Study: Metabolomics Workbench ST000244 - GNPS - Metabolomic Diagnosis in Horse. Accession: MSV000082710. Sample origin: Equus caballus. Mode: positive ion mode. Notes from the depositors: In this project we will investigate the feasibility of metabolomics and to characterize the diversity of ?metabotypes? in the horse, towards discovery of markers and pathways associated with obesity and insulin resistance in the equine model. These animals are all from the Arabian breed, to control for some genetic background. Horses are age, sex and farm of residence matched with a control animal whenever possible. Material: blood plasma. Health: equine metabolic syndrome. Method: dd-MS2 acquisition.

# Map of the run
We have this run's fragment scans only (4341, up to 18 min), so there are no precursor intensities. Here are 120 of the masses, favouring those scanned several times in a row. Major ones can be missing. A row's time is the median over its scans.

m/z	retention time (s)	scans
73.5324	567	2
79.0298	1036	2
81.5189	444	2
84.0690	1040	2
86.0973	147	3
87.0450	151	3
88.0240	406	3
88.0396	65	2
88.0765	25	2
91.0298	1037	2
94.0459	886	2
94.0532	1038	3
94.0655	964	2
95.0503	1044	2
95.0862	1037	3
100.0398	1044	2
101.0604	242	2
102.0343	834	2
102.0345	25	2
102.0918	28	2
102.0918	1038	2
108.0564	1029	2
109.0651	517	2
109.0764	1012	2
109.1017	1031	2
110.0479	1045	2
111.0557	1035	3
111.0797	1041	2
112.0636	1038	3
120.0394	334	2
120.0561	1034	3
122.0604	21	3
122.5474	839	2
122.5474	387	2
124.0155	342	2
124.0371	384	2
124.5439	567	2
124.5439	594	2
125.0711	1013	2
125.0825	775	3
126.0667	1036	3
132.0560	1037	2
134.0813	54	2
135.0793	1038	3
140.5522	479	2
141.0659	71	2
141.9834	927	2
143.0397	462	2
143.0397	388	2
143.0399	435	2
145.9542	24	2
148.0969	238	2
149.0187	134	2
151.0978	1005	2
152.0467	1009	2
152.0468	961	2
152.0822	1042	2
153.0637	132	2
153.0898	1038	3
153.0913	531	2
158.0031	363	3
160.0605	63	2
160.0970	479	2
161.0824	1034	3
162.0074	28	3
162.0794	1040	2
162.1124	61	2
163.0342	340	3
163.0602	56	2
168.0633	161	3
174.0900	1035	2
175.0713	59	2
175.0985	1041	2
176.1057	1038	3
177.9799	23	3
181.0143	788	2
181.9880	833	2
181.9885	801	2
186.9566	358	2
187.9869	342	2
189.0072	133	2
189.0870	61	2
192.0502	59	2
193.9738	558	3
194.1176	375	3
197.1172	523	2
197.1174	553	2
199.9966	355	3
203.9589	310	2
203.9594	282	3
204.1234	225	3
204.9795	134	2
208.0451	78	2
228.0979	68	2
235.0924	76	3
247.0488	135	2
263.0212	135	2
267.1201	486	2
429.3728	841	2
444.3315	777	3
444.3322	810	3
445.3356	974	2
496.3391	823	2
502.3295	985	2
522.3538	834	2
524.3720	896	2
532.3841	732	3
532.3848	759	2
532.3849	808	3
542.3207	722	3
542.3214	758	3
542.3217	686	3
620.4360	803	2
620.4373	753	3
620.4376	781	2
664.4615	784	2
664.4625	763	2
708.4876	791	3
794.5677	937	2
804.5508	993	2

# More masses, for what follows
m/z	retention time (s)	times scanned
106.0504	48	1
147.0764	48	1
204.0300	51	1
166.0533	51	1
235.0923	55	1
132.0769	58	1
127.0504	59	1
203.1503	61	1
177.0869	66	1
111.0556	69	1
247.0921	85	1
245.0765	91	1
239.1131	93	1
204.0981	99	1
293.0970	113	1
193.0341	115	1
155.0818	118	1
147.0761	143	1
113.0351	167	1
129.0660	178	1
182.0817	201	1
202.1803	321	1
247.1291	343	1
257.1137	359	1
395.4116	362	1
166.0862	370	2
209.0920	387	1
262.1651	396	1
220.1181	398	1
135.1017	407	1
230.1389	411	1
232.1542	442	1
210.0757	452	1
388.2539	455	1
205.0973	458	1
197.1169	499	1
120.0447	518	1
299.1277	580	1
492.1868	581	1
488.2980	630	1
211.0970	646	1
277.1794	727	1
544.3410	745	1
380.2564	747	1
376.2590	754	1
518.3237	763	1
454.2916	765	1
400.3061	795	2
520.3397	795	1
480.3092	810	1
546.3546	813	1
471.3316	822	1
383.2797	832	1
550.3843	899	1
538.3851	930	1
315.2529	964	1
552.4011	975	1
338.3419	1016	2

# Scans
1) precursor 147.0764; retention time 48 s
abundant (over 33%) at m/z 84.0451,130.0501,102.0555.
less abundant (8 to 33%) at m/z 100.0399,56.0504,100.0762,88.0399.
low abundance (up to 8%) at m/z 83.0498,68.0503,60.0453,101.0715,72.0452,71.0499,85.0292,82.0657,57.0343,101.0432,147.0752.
Likely Glutamine, NC(=O)CCC(N)C(=O)O (C5H10N2O3, [M+H]+).
Annotated peaks: 56.0504: C3H6N+ (C2H5NO3 lost); 60.0453: C2H6NO+ (C3H5NO2 lost); 68.0503: C4H6N+ (CH5NO3 lost); 71.0499: C4H7O+ (CH4N2O2 lost); 72.0452: C3H6NO+ (C2H5NO2 lost); 84.0451: C4H6NO+ (CH5NO2 lost); 88.0399: C3H6NO2+ (C2H5NO lost); 100.0399: C4H6NO2+ (CH5NO lost); 101.0715: C4H9N2O+ (CH2O2 lost); 102.0555: C4H8NO2+ (CH3NO lost); 130.0501: C5H8NO3+ (NH3 lost)
Chance of each structure for C5H10N2O3 [M+H]+: Glutamine, NC(=O)CCC(N)C(=O)O: 0.85; something else: 0.15

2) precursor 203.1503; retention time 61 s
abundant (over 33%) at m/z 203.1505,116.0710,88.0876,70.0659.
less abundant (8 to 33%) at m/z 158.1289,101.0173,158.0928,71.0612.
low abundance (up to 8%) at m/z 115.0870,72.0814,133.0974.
[M+H]+ of C8H18N4O2; best candidate, uncertain: Symmetric dimethylarginine, CN=C(NC)NCCCC(N)C(=O)O.
Annotated peaks: 70.0659: C4H8N+ (C4H11N3O2 lost); 71.0612: C3H7N2+ (C5H12N2O2 lost); 72.0814: C4H10N+ (C4H9N3O2 lost); 88.0876: C3H10N3+ (C5H9NO2 lost); 115.0870: C5H11N2O+ (C3H8N2O lost); 116.0710: C5H10NO2+ (C3H9N3 lost); 158.0928: C6H12N3O2+ (C2H7N lost); 158.1289: C7H16N3O+ (CH3NO lost); 203.1505: C8H19N4O2+ precursor
Chance of each structure for C8H18N4O2 [M+H]+: Symmetric dimethylarginine, CN=C(NC)NCCCC(N)C(=O)O: 0.53; N,N-dimethylarginine, [H]N=C(NCCCC(N)C(=O)O)N(C)C: 0.12; something else: 0.35

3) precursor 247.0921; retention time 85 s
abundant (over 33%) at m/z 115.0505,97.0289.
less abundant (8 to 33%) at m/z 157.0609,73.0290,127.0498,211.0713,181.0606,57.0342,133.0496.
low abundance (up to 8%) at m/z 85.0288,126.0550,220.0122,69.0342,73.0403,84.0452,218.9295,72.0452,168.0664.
Likely 5,6-Dihydrouridine, O=C1CCN(C2OC(CO)C(O)C2O)C(=O)N1 (C9H14N2O6, [M+H]+).
Annotated peaks: 57.0342: C3H5O+ (C6H10N2O5 lost); 69.0342: C4H5O+ (C5H10N2O5 lost); 73.0290: C3H5O2+ (C6H10N2O4 lost); 85.0288: C4H5O2+ (C5H10N2O4 lost); 97.0289: C5H5O2+ (C4H10N2O4 lost); 115.0505: C4H7N2O2+ from *N1CCC(=O)NC1=O; 126.0550: C6H8NO2+ (C3H7NO4 lost); 127.0498: C5H7N2O2+ (C4H8O4 lost); 133.0496: C5H9O4+ from *C1OC(CO)C(O)C1O; 157.0609: C6H9N2O3+ (C3H6O3 lost); 181.0606: C8H9N2O3+; 211.0713: C9H11N2O4+ (2 H2O lost)
Chance of each structure for C9H14N2O6 [M+H]+: 5,6-Dihydrouridine, O=C1CCN(C2OC(CO)C(O)C2O)C(=O)N1: 0.71; something else: 0.29

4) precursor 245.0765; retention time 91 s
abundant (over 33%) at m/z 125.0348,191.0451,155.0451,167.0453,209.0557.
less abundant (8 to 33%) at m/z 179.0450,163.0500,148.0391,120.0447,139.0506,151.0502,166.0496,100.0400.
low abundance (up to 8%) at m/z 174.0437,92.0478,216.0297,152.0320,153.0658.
Level 2: Pseudouridine | C9H12N2O6 | [M+H]+ | OCC1OC(c2cnc(O)nc2O)C(O)C1O.
Annotated peaks: 100.0400: C4H6NO2+ (C5H7NO4 lost); 120.0447: C7H6NO+ (C2H7NO5 lost); 125.0348: C5H5N2O2+ (C4H8O4 lost); 139.0506: C6H7N2O2+ (C3H6O4 lost); 148.0391: C8H6NO2+; 151.0502: C7H7N2O2+ (C2H6O4 lost); 153.0658: C7H9N2O2+ (C2H4O4 lost); 155.0451: C6H7N2O3+ (C3H6O3 lost); 163.0500: C8H7N2O2+; 166.0496: C8H8NO3+ (CH5NO3 lost); 167.0453: C7H7N2O3+ (C2H6O3 lost); 179.0450: C8H7N2O3+; 191.0451: C9H7N2O3+ (3 H2O lost); 209.0557: C9H9N2O4+ (2 H2O lost)

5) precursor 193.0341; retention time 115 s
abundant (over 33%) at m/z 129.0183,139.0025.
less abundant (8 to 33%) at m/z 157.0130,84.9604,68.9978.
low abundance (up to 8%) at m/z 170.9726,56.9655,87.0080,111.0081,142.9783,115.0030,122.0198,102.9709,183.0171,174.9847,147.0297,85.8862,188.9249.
Neutral formula C6H8O7 ([M+H]+); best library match Citric acid, SMILES C(O)(CC(=O)O)(CC(=O)O)C(=O)O.
Annotated peaks: 68.9978: C3HO2+ (C3H8O5 lost); 87.0080: C3H3O3+ (C3H6O4 lost); 111.0081: C5H3O3+; 115.0030: C4H3O4+ (C2H6O3 lost); 129.0183: C5H5O4+ (CH2O2 + H2O lost); 147.0297: C5H7O5+ (CH2O2 lost); 157.0130: C6H5O5+ (2 H2O lost)

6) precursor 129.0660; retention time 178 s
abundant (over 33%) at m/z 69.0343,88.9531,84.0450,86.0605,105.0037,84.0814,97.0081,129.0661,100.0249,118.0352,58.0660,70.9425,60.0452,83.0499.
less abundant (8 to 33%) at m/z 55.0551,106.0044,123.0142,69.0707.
[M+H]+ of C5H8N2O2; best candidate, uncertain: 5,6-dihydro thymine, CC1CNC(=O)NC1=O.

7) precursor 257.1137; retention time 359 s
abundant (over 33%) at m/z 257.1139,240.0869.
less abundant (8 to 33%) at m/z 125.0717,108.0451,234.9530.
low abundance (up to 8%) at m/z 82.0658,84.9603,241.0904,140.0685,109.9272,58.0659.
[M+H]+ of C11H16N2O5; best candidate, uncertain: 1-(beta-Ribofuranosyl)-1,4-dihydronicotinamide, NC(=O)C1=CN(C2OC(CO)C(O)C2O)C=CC1.
Annotated peaks: 82.0658: C5H8N+ (C6H9NO5 lost); 108.0451: C6H6NO+ (C5H11NO4 lost); 125.0717: C6H9N2O+ (C5H8O4 lost); 240.0869: C11H14NO5+ (NH3 lost); 257.1139: C11H17N2O5+ precursor
Chance of each structure for C11H16N2O5 [M+H]+: 1-(beta-Ribofuranosyl)-1,4-dihydronicotinamide, NC(=O)C1=CN(C2OC(CO)C(O)C2O)C=CC1: 0.56; NC(=O)C1=CN(C2(O)COC(CO)C2O)C=CC1: 0.03; something else: 0.41

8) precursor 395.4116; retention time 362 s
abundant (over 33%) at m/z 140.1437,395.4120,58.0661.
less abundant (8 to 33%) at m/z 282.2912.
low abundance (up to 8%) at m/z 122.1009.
Likely HALS: 61260-55-7, CC1(C)CC(NCCCCCCNC2CC(C)(C)NC(C)(C)C2)CC(C)(C)N1 (C24H50N4, [M+H]+).
Annotated peaks: 58.0661: C3H8N+; 140.1437: C9H18N+ from *C1CC(C)(C)NC(C)(C)C1; 282.2912: C17H36N3+ (C7H15N lost); 395.4120: C24H51N4+ precursor
Chance of each structure for C24H50N4 [M+H]+: HALS: 61260-55-7, CC1(C)CC(NCCCCCCNC2CC(C)(C)NC(C)(C)C2)CC(C)(C)N1: 0.79; CC1NC(C)(C)CC(NCCCCCCNC2CC(C)(C)NC(C)C2C)C1C: 0.03; CCCCCC(N)N(C1CC(C)(C)NC(C)(C)C1)C1CC(C)(C)NC(C)(C)C1: 0.03; something else: 0.15

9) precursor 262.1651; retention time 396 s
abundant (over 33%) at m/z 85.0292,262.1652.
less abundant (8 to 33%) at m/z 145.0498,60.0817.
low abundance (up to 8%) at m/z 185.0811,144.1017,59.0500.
[M+H]+ of CAR 5:0;O, C12H23NO5 (rule-based lipid annotation).
Annotated peaks: 60.0817: C3H10N+; 85.0292: C4H5O2+ (C8H19NO3 lost); 145.0498: C6H9O4+ (C6H15NO lost); 185.0811: C9H13O4+; 262.1652: C12H24NO5+ precursor

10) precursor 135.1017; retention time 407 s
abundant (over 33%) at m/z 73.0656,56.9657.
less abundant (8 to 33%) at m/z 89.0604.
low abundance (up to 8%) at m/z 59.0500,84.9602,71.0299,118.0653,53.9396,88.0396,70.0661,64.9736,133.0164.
[M+H]+ of C6H14O3; best candidate, uncertain: 2-(2-Ethoxyethoxy)ethanol, CCOCCOCCO. Class: Organooxygen compounds. This scan alone may not settle the call.
Annotated peaks: 59.0500: C3H7O+ (C3H8O2 lost); 73.0656: C4H9O+ (C2H6O2 lost); 89.0604: C4H9O2+ (C2H6O lost)
Chance of each structure for C6H14O3 [M+H]+: 2-(2-Ethoxyethoxy)ethanol, CCOCCOCCO: 0.63; something else: 0.37

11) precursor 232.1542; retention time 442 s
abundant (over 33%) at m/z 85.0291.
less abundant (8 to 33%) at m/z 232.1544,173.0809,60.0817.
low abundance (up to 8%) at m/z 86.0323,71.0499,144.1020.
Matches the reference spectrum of CAR 4:0: C11H22NO4, ion [M]+.
Annotated peaks: 60.0817: C3H10N+ (C8H12O4 lost); 71.0499: C4H7O+ (C7H15NO3 lost); 85.0291: C4H5O2+ (C7H17NO2 lost); 144.1020: C7H14NO2+ (C4H8O2 lost); 173.0809: C8H13O4+ (C3H9N lost); 232.1544: C11H22NO4+ precursor

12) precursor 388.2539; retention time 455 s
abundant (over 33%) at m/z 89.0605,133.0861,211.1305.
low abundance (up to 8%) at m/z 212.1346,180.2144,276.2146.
Likely Octaethylene glycol, OCCOCCOCCOCCOCCOCCOCCOCCO (C16H34O9, [M+NH4]+).
Annotated peaks: 89.0605: C4H9O2+ from *CCOCCO; 133.0861: C6H13O3+ from *CCOCCOCCO
Chance of each structure for C16H34O9 [M+NH4]+: Octaethylene glycol, OCCOCCOCCOCCOCCOCCOCCOCCO: 0.80; something else: 0.20

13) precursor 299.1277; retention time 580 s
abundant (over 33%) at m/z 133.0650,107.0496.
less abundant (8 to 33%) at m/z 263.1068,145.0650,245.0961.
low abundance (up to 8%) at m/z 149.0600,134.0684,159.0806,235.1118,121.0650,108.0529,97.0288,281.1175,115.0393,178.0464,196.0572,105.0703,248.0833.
C18H18O4, seen as [M+H]+. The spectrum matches Enterolactone, O=C1OCC(Cc2cccc(O)c2)C1Cc1cccc(O)c1 (MSI level 2).
Annotated peaks: 105.0703: C8H9+ (C10H10O4 lost); 107.0496: C7H7O+ from *Cc1cccc(O)c1; 121.0650: C8H9O+ (C10H10O3 lost); 133.0650: C9H9O+ (C9H10O3 lost); 145.0650: C10H9O+ (C8H10O3 lost); 149.0600: C9H9O2+ (C9H10O2 lost); 159.0806: C11H11O+ (C7H8O3 lost); 235.1118: C17H15O+ (CH2O2 + H2O lost); 245.0961: C18H13O+ (3 H2O lost); 263.1068: C18H15O2+ (2 H2O lost); 281.1175: C18H17O3+ (H2O lost)

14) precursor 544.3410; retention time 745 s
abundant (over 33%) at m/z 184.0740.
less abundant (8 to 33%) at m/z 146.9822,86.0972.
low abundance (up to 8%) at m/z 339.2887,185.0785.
Tentatively the lipid LPC 20:4 (C28H50NO7P, [M+H]+).
Annotated peaks: 86.0972: C5H12N+; 184.0740: C5H15NO4P+

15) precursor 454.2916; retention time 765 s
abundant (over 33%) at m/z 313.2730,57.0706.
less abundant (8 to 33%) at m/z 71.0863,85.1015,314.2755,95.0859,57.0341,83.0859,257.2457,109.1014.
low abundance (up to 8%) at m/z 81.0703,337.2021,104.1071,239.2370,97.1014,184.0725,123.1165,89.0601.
lysophosphatidylethanolamine; LPE 16:0; C21H44NO7P; [M+H]+.
Annotated peaks: 57.0341: C3H5O+; 57.0706: C4H9+; 71.0863: C5H11+; 81.0703: C6H9+; 83.0859: C6H11+; 85.1015: C6H13+; 89.0601: C4H9O2+; 95.0859: C7H11+; 97.1014: C7H13+; 109.1014: C8H13+; 123.1165: C9H15+; 239.2370: C16H31O+

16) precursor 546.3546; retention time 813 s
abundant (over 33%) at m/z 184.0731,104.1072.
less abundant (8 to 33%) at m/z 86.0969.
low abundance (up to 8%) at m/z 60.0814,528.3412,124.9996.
Level 3: LPC 20:3 | C28H52NO7P | [M+H]+. The chain is known only by its carbons and double bonds.
Annotated peaks: 60.0814: C3H10N+; 86.0969: C5H12N+; 104.1072: C5H14NO+; 184.0731: C5H15NO4P+

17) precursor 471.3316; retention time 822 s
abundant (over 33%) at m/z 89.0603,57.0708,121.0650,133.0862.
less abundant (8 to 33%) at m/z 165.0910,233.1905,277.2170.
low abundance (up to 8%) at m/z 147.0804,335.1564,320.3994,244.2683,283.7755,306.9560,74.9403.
Likely CC(C)(C)CC(C)(C)c1ccc(OCCOCCOCCOCCOCCOCCO)cc1 (C26H46O7, [M+H]+).
Annotated peaks: 57.0708: C4H9+ from *C(C)(C)C; 121.0650: C8H9O+; 147.0804: C10H11O+; 165.0910: C10H13O2+; 233.1905: C16H25O+ from *CCOc1ccc(C(C)(C)CC(C)(C)C)cc1; 277.2170: C18H29O2+ from *CCOCCOc1ccc(C(C)(C)CC(C)(C)C)cc1
Chance of each structure for C26H46O7 [M+H]+: CC(C)(C)CC(C)(C)c1ccc(OCCOCCOCCOCCOCCOCCO)cc1: 0.77; something else: 0.23

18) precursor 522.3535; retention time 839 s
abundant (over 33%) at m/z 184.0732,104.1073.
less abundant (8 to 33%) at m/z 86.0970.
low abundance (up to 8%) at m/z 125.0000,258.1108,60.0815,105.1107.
Fragments are those of a lysophosphatidylcholine. Mass fits LPC 18:1, C26H52NO7P, as [M+H]+.
Annotated peaks: 86.0970: C5H12N+; 104.1073: C5H14NO+; 184.0732: C5H15NO4P+

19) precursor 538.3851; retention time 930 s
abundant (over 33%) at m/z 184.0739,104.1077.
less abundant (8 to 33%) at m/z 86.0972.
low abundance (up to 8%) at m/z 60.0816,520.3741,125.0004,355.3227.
LPC 19:0, C27H56NO7P, [M+H]+; lysophosphatidylcholine by its class-specific fragments.
Annotated peaks: 60.0816: C3H10N+; 86.0972: C5H12N+; 104.1077: C5H14NO+; 184.0739: C5H15NO4P+

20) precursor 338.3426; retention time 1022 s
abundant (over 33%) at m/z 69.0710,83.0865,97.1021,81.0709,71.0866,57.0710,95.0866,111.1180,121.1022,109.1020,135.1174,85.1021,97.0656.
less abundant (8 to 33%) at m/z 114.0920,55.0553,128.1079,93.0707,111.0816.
[M+H]+ of FA 22:1 amide, C22H43NO; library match, given at the level the spectrum supports.
Annotated peaks: 55.0553: C4H7+; 57.0710: C4H9+; 69.0710: C5H9+; 71.0866: C5H11+; 81.0709: C6H9+; 83.0865: C6H11+; 85.1021: C6H13+; 93.0707: C7H9+; 95.0866: C7H11+; 97.0656: C6H9O+; 97.1021: C7H13+; 109.1020: C8H13+; 111.0816: C7H11O+; 111.1180: C8H15+; 114.0920: C6H12NO+; 121.1022: C9H13+; 128.1079: C7H14NO+; 135.1174: C10H15+

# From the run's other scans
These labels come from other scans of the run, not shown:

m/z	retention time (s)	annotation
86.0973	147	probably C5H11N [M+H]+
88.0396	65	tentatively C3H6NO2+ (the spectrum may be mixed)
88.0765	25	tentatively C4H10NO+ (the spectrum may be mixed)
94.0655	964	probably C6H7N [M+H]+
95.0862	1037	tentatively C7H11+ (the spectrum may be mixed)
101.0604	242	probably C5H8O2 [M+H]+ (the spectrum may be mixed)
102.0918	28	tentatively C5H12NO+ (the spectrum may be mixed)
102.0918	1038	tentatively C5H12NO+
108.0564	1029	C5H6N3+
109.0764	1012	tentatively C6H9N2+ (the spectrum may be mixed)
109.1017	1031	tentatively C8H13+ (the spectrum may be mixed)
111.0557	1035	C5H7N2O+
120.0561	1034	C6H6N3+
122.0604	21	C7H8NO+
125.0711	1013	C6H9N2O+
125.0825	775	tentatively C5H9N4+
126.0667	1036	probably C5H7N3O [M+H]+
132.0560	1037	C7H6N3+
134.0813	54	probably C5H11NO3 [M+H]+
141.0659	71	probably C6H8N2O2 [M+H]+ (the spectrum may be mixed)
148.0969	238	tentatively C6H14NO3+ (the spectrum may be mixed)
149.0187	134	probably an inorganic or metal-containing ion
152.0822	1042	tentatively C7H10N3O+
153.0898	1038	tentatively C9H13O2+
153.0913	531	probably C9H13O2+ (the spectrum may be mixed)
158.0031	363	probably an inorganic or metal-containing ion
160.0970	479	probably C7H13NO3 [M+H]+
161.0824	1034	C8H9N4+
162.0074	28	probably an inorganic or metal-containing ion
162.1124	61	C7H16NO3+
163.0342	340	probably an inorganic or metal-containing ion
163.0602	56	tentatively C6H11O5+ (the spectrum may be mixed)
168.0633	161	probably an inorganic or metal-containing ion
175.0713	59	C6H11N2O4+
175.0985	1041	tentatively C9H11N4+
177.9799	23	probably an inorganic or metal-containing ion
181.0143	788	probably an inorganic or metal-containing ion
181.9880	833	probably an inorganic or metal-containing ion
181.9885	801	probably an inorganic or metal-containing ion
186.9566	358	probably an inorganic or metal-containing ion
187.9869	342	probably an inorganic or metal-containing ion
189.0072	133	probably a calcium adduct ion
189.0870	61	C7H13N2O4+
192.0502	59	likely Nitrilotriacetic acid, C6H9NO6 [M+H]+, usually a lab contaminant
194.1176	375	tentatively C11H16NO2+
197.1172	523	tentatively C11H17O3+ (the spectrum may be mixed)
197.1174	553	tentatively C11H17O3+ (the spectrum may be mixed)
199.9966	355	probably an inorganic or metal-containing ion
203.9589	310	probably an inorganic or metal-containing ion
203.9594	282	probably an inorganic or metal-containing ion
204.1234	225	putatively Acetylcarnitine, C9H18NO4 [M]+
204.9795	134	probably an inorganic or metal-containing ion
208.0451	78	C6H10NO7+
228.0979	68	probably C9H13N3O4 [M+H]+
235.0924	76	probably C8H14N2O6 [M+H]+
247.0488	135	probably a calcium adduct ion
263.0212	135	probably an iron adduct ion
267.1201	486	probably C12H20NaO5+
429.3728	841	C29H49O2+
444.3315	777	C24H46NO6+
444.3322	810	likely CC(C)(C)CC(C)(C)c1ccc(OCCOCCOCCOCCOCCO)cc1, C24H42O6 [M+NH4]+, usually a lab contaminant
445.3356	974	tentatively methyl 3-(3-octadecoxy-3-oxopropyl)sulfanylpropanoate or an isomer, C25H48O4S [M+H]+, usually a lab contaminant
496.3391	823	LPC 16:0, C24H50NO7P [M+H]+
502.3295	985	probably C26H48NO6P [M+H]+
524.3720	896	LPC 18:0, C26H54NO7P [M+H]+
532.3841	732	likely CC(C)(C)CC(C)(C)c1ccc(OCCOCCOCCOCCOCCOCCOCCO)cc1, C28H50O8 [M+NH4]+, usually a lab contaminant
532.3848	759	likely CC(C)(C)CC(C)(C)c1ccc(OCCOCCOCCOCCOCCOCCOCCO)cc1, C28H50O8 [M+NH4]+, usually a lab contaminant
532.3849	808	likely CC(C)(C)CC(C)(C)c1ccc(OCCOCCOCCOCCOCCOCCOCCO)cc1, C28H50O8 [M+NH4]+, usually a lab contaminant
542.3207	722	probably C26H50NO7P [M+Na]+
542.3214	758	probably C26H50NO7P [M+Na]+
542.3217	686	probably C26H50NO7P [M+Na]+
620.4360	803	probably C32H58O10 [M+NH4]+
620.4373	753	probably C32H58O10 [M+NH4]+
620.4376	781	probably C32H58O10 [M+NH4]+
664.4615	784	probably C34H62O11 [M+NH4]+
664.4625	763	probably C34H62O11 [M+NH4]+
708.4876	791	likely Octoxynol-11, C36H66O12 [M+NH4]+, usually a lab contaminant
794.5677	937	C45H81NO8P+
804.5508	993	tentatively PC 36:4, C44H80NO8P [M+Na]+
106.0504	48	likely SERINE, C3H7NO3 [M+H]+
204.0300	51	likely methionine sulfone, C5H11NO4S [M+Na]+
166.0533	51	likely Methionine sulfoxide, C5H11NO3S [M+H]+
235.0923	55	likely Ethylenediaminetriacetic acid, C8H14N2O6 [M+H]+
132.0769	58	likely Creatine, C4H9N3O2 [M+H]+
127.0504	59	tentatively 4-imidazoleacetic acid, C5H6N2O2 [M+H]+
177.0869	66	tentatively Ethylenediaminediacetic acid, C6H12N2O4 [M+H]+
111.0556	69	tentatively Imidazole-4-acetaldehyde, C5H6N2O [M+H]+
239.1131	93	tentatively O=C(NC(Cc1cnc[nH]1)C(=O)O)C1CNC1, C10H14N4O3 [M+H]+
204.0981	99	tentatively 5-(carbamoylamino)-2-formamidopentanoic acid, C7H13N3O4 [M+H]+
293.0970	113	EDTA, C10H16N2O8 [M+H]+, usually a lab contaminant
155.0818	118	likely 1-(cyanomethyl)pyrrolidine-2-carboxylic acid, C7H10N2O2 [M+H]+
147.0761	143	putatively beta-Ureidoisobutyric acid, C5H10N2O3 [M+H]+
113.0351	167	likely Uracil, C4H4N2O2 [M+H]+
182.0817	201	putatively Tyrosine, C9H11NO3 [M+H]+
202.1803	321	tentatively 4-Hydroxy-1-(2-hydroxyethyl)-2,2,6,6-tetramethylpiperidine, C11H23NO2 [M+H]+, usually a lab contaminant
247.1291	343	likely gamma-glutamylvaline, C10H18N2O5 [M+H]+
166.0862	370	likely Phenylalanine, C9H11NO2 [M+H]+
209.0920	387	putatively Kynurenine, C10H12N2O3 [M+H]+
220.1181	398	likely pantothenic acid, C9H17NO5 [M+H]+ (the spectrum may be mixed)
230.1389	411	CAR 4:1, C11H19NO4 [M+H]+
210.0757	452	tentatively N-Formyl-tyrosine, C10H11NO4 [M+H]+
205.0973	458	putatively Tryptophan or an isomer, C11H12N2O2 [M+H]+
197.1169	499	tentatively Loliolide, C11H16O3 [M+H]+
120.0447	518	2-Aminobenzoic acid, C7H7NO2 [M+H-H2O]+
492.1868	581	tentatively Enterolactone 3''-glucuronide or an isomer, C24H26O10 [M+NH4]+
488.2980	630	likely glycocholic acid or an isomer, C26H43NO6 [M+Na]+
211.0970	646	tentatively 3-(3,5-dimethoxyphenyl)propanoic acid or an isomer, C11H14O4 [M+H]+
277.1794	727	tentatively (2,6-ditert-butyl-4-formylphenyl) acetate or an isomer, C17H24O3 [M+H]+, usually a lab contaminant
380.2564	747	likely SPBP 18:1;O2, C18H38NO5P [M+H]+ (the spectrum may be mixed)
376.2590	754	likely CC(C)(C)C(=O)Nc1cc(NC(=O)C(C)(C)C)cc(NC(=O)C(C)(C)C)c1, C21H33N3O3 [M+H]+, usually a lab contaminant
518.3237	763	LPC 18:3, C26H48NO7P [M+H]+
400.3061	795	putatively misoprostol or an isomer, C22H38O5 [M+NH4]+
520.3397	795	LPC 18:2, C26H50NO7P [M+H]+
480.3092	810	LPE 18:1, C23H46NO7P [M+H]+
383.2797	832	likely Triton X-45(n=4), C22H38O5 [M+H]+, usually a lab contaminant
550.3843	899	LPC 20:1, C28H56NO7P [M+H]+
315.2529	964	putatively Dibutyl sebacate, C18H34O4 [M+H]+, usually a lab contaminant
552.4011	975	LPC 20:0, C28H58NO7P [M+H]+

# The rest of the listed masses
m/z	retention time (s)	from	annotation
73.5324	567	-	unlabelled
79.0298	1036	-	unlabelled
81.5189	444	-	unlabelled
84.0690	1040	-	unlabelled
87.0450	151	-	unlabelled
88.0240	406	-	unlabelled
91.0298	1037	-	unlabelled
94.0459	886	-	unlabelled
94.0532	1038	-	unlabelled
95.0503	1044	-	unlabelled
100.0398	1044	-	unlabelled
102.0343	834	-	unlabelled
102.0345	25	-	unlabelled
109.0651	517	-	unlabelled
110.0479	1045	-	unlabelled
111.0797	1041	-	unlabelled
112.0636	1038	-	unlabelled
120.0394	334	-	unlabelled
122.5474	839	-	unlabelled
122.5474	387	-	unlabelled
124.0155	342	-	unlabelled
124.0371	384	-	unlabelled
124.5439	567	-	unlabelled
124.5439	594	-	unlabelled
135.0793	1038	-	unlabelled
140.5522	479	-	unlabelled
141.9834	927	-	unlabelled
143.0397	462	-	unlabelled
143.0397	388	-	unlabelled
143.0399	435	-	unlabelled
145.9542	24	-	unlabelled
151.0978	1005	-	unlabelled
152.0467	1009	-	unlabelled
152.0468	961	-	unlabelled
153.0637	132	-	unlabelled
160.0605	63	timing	probably [M+H-NH3]+ of the molecule that gives 177.0869 (tentatively Ethylenediaminediacetic acid)
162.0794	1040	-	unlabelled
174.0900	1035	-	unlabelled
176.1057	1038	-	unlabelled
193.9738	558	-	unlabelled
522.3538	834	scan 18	LPC 18:1, C26H52NO7P [M+H]+
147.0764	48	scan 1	likely Glutamine, C5H10N2O3 [M+H]+
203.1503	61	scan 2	tentatively Symmetric dimethylarginine, C8H18N4O2 [M+H]+
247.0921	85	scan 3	likely 5,6-Dihydrouridine, C9H14N2O6 [M+H]+
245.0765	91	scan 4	putatively Pseudouridine, C9H12N2O6 [M+H]+
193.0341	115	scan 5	putatively Citric acid, C6H8O7 [M+H]+
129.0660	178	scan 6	tentatively 5,6-dihydro thymine, C5H8N2O2 [M+H]+
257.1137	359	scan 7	tentatively 1-(beta-Ribofuranosyl)-1,4-dihydronicotinamide, C11H16N2O5 [M+H]+
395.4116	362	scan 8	likely HALS: 61260-55-7, C24H50N4 [M+H]+, usually a lab contaminant
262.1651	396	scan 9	CAR 5:0;O, C12H23NO5 [M+H]+
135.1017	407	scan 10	tentatively 2-(2-Ethoxyethoxy)ethanol, C6H14O3 [M+H]+, usually a lab contaminant
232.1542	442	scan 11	putatively CAR 4:0, C11H22NO4 [M]+
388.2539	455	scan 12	likely Octaethylene glycol, C16H34O9 [M+NH4]+, usually a lab contaminant
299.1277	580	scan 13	putatively Enterolactone, C18H18O4 [M+H]+
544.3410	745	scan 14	tentatively LPC 20:4, C28H50NO7P [M+H]+
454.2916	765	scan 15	LPE 16:0, C21H44NO7P [M+H]+
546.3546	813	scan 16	LPC 20:3, C28H52NO7P [M+H]+
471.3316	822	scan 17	likely CC(C)(C)CC(C)(C)c1ccc(OCCOCCOCCOCCOCCOCCO)cc1, C26H46O7 [M+H]+, usually a lab contaminant
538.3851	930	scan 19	LPC 19:0, C27H56NO7P [M+H]+
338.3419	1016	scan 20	putatively FA 22:1 amide, C22H43NO [M+H]+, usually a lab contaminant

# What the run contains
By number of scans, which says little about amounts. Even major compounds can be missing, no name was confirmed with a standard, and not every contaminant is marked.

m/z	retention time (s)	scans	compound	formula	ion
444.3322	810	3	likely CC(C)(C)CC(C)(C)c1ccc(OCCOCCOCCOCCOCCO)cc1, usually a lab contaminant	C24H42O6	[M+NH4]+
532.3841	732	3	likely CC(C)(C)CC(C)(C)c1ccc(OCCOCCOCCOCCOCCOCCOCCO)cc1, usually a lab contaminant	C28H50O8	[M+NH4]+
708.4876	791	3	likely Octoxynol-11, usually a lab contaminant	C36H66O12	[M+NH4]+
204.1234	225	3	putatively Acetylcarnitine	C9H18NO4	[M]+
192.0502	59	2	likely Nitrilotriacetic acid, usually a lab contaminant	C6H9NO6	[M+H]+
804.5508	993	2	tentatively PC 36:4	C44H80NO8P	[M+Na]+
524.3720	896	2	LPC 18:0	C26H54NO7P	[M+H]+
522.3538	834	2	LPC 18:1	C26H52NO7P	[M+H]+
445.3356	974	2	tentatively methyl 3-(3-octadecoxy-3-oxopropyl)sulfanylpropanoate or an isomer, usually a lab contaminant	C25H48O4S	[M+H]+
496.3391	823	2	LPC 16:0	C24H50NO7P	[M+H]+
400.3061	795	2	putatively misoprostol or an isomer	C22H38O5	[M+NH4]+
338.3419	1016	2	putatively FA 22:1 amide, usually a lab contaminant	C22H43NO	[M+H]+
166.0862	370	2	likely Phenylalanine	C9H11NO2	[M+H]+
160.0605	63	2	tentatively Ethylenediaminediacetic acid	C6H12N2O4	probably [M+H-NH3]+
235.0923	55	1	likely Ethylenediaminetriacetic acid	C8H14N2O6	[M+H]+
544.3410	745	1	tentatively LPC 20:4	C28H50NO7P	[M+H]+
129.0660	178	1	tentatively 5,6-dihydro thymine	C5H8N2O2	[M+H]+
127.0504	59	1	tentatively 4-imidazoleacetic acid	C5H6N2O2	[M+H]+
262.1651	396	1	CAR 5:0;O	C12H23NO5	[M+H]+
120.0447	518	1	2-Aminobenzoic acid	C7H7NO2	[M+H-H2O]+
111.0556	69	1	tentatively Imidazole-4-acetaldehyde	C5H6N2O	[M+H]+
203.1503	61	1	tentatively Symmetric dimethylarginine	C8H18N4O2	[M+H]+
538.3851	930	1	LPC 19:0	C27H56NO7P	[M+H]+
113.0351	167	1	likely Uracil	C4H4N2O2	[M+H]+
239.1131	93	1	tentatively O=C(NC(Cc1cnc[nH]1)C(=O)O)C1CNC1	C10H14N4O3	[M+H]+
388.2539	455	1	likely Octaethylene glycol, usually a lab contaminant	C16H34O9	[M+NH4]+
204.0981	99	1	tentatively 5-(carbamoylamino)-2-formamidopentanoic acid	C7H13N3O4	[M+H]+
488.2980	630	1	likely glycocholic acid or an isomer	C26H43NO6	[M+Na]+
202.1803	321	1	tentatively 4-Hydroxy-1-(2-hydroxyethyl)-2,2,6,6-tetramethylpiperidine, usually a lab contaminant	C11H23NO2	[M+H]+
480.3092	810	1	LPE 18:1	C23H46NO7P	[M+H]+
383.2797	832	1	likely Triton X-45(n=4), usually a lab contaminant	C22H38O5	[M+H]+
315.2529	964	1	putatively Dibutyl sebacate, usually a lab contaminant	C18H34O4	[M+H]+
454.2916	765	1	LPE 16:0	C21H44NO7P	[M+H]+
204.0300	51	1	likely methionine sulfone	C5H11NO4S	[M+Na]+
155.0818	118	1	likely 1-(cyanomethyl)pyrrolidine-2-carboxylic acid	C7H10N2O2	[M+H]+
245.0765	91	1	putatively Pseudouridine	C9H12N2O6	[M+H]+
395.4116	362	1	likely HALS: 61260-55-7, usually a lab contaminant	C24H50N4	[M+H]+
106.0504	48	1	likely SERINE	C3H7NO3	[M+H]+
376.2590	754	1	likely CC(C)(C)C(=O)Nc1cc(NC(=O)C(C)(C)C)cc(NC(=O)C(C)(C)C)c1, usually a lab contaminant	C21H33N3O3	[M+H]+
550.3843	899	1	LPC 20:1	C28H56NO7P	[M+H]+
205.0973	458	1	putatively Tryptophan or an isomer	C11H12N2O2	[M+H]+
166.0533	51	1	likely Methionine sulfoxide	C5H11NO3S	[M+H]+
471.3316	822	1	likely CC(C)(C)CC(C)(C)c1ccc(OCCOCCOCCOCCOCCOCCO)cc1, usually a lab contaminant	C26H46O7	[M+H]+
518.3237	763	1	LPC 18:3	C26H48NO7P	[M+H]+
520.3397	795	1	LPC 18:2	C26H50NO7P	[M+H]+
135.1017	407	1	tentatively 2-(2-Ethoxyethoxy)ethanol, usually a lab contaminant	C6H14O3	[M+H]+
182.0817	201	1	putatively Tyrosine	C9H11NO3	[M+H]+
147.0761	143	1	putatively beta-Ureidoisobutyric acid	C5H10N2O3	[M+H]+
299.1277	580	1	putatively Enterolactone	C18H18O4	[M+H]+
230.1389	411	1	CAR 4:1	C11H19NO4	[M+H]+
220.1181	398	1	likely pantothenic acid (the spectrum may be mixed)	C9H17NO5	[M+H]+
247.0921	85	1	likely 5,6-Dihydrouridine	C9H14N2O6	[M+H]+
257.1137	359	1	tentatively 1-(beta-Ribofuranosyl)-1,4-dihydronicotinamide	C11H16N2O5	[M+H]+
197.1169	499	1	tentatively Loliolide	C11H16O3	[M+H]+
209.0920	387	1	putatively Kynurenine	C10H12N2O3	[M+H]+
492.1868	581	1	tentatively Enterolactone 3''-glucuronide or an isomer	C24H26O10	[M+NH4]+
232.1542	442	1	putatively CAR 4:0	C11H22NO4	[M]+
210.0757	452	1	tentatively N-Formyl-tyrosine	C10H11NO4	[M+H]+
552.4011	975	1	LPC 20:0	C28H58NO7P	[M+H]+
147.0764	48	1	likely Glutamine	C5H10N2O3	[M+H]+
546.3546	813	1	LPC 20:3	C28H52NO7P	[M+H]+
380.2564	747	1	likely SPBP 18:1;O2 (the spectrum may be mixed)	C18H38NO5P	[M+H]+
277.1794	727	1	tentatively (2,6-ditert-butyl-4-formylphenyl) acetate or an isomer, usually a lab contaminant	C17H24O3	[M+H]+
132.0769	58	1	likely Creatine	C4H9N3O2	[M+H]+
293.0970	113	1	EDTA, usually a lab contaminant	C10H16N2O8	[M+H]+
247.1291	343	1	likely gamma-glutamylvaline	C10H18N2O5	[M+H]+
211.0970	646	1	tentatively 3-(3,5-dimethoxyphenyl)propanoic acid or an isomer	C11H14O4	[M+H]+
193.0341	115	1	putatively Citric acid	C6H8O7	[M+H]+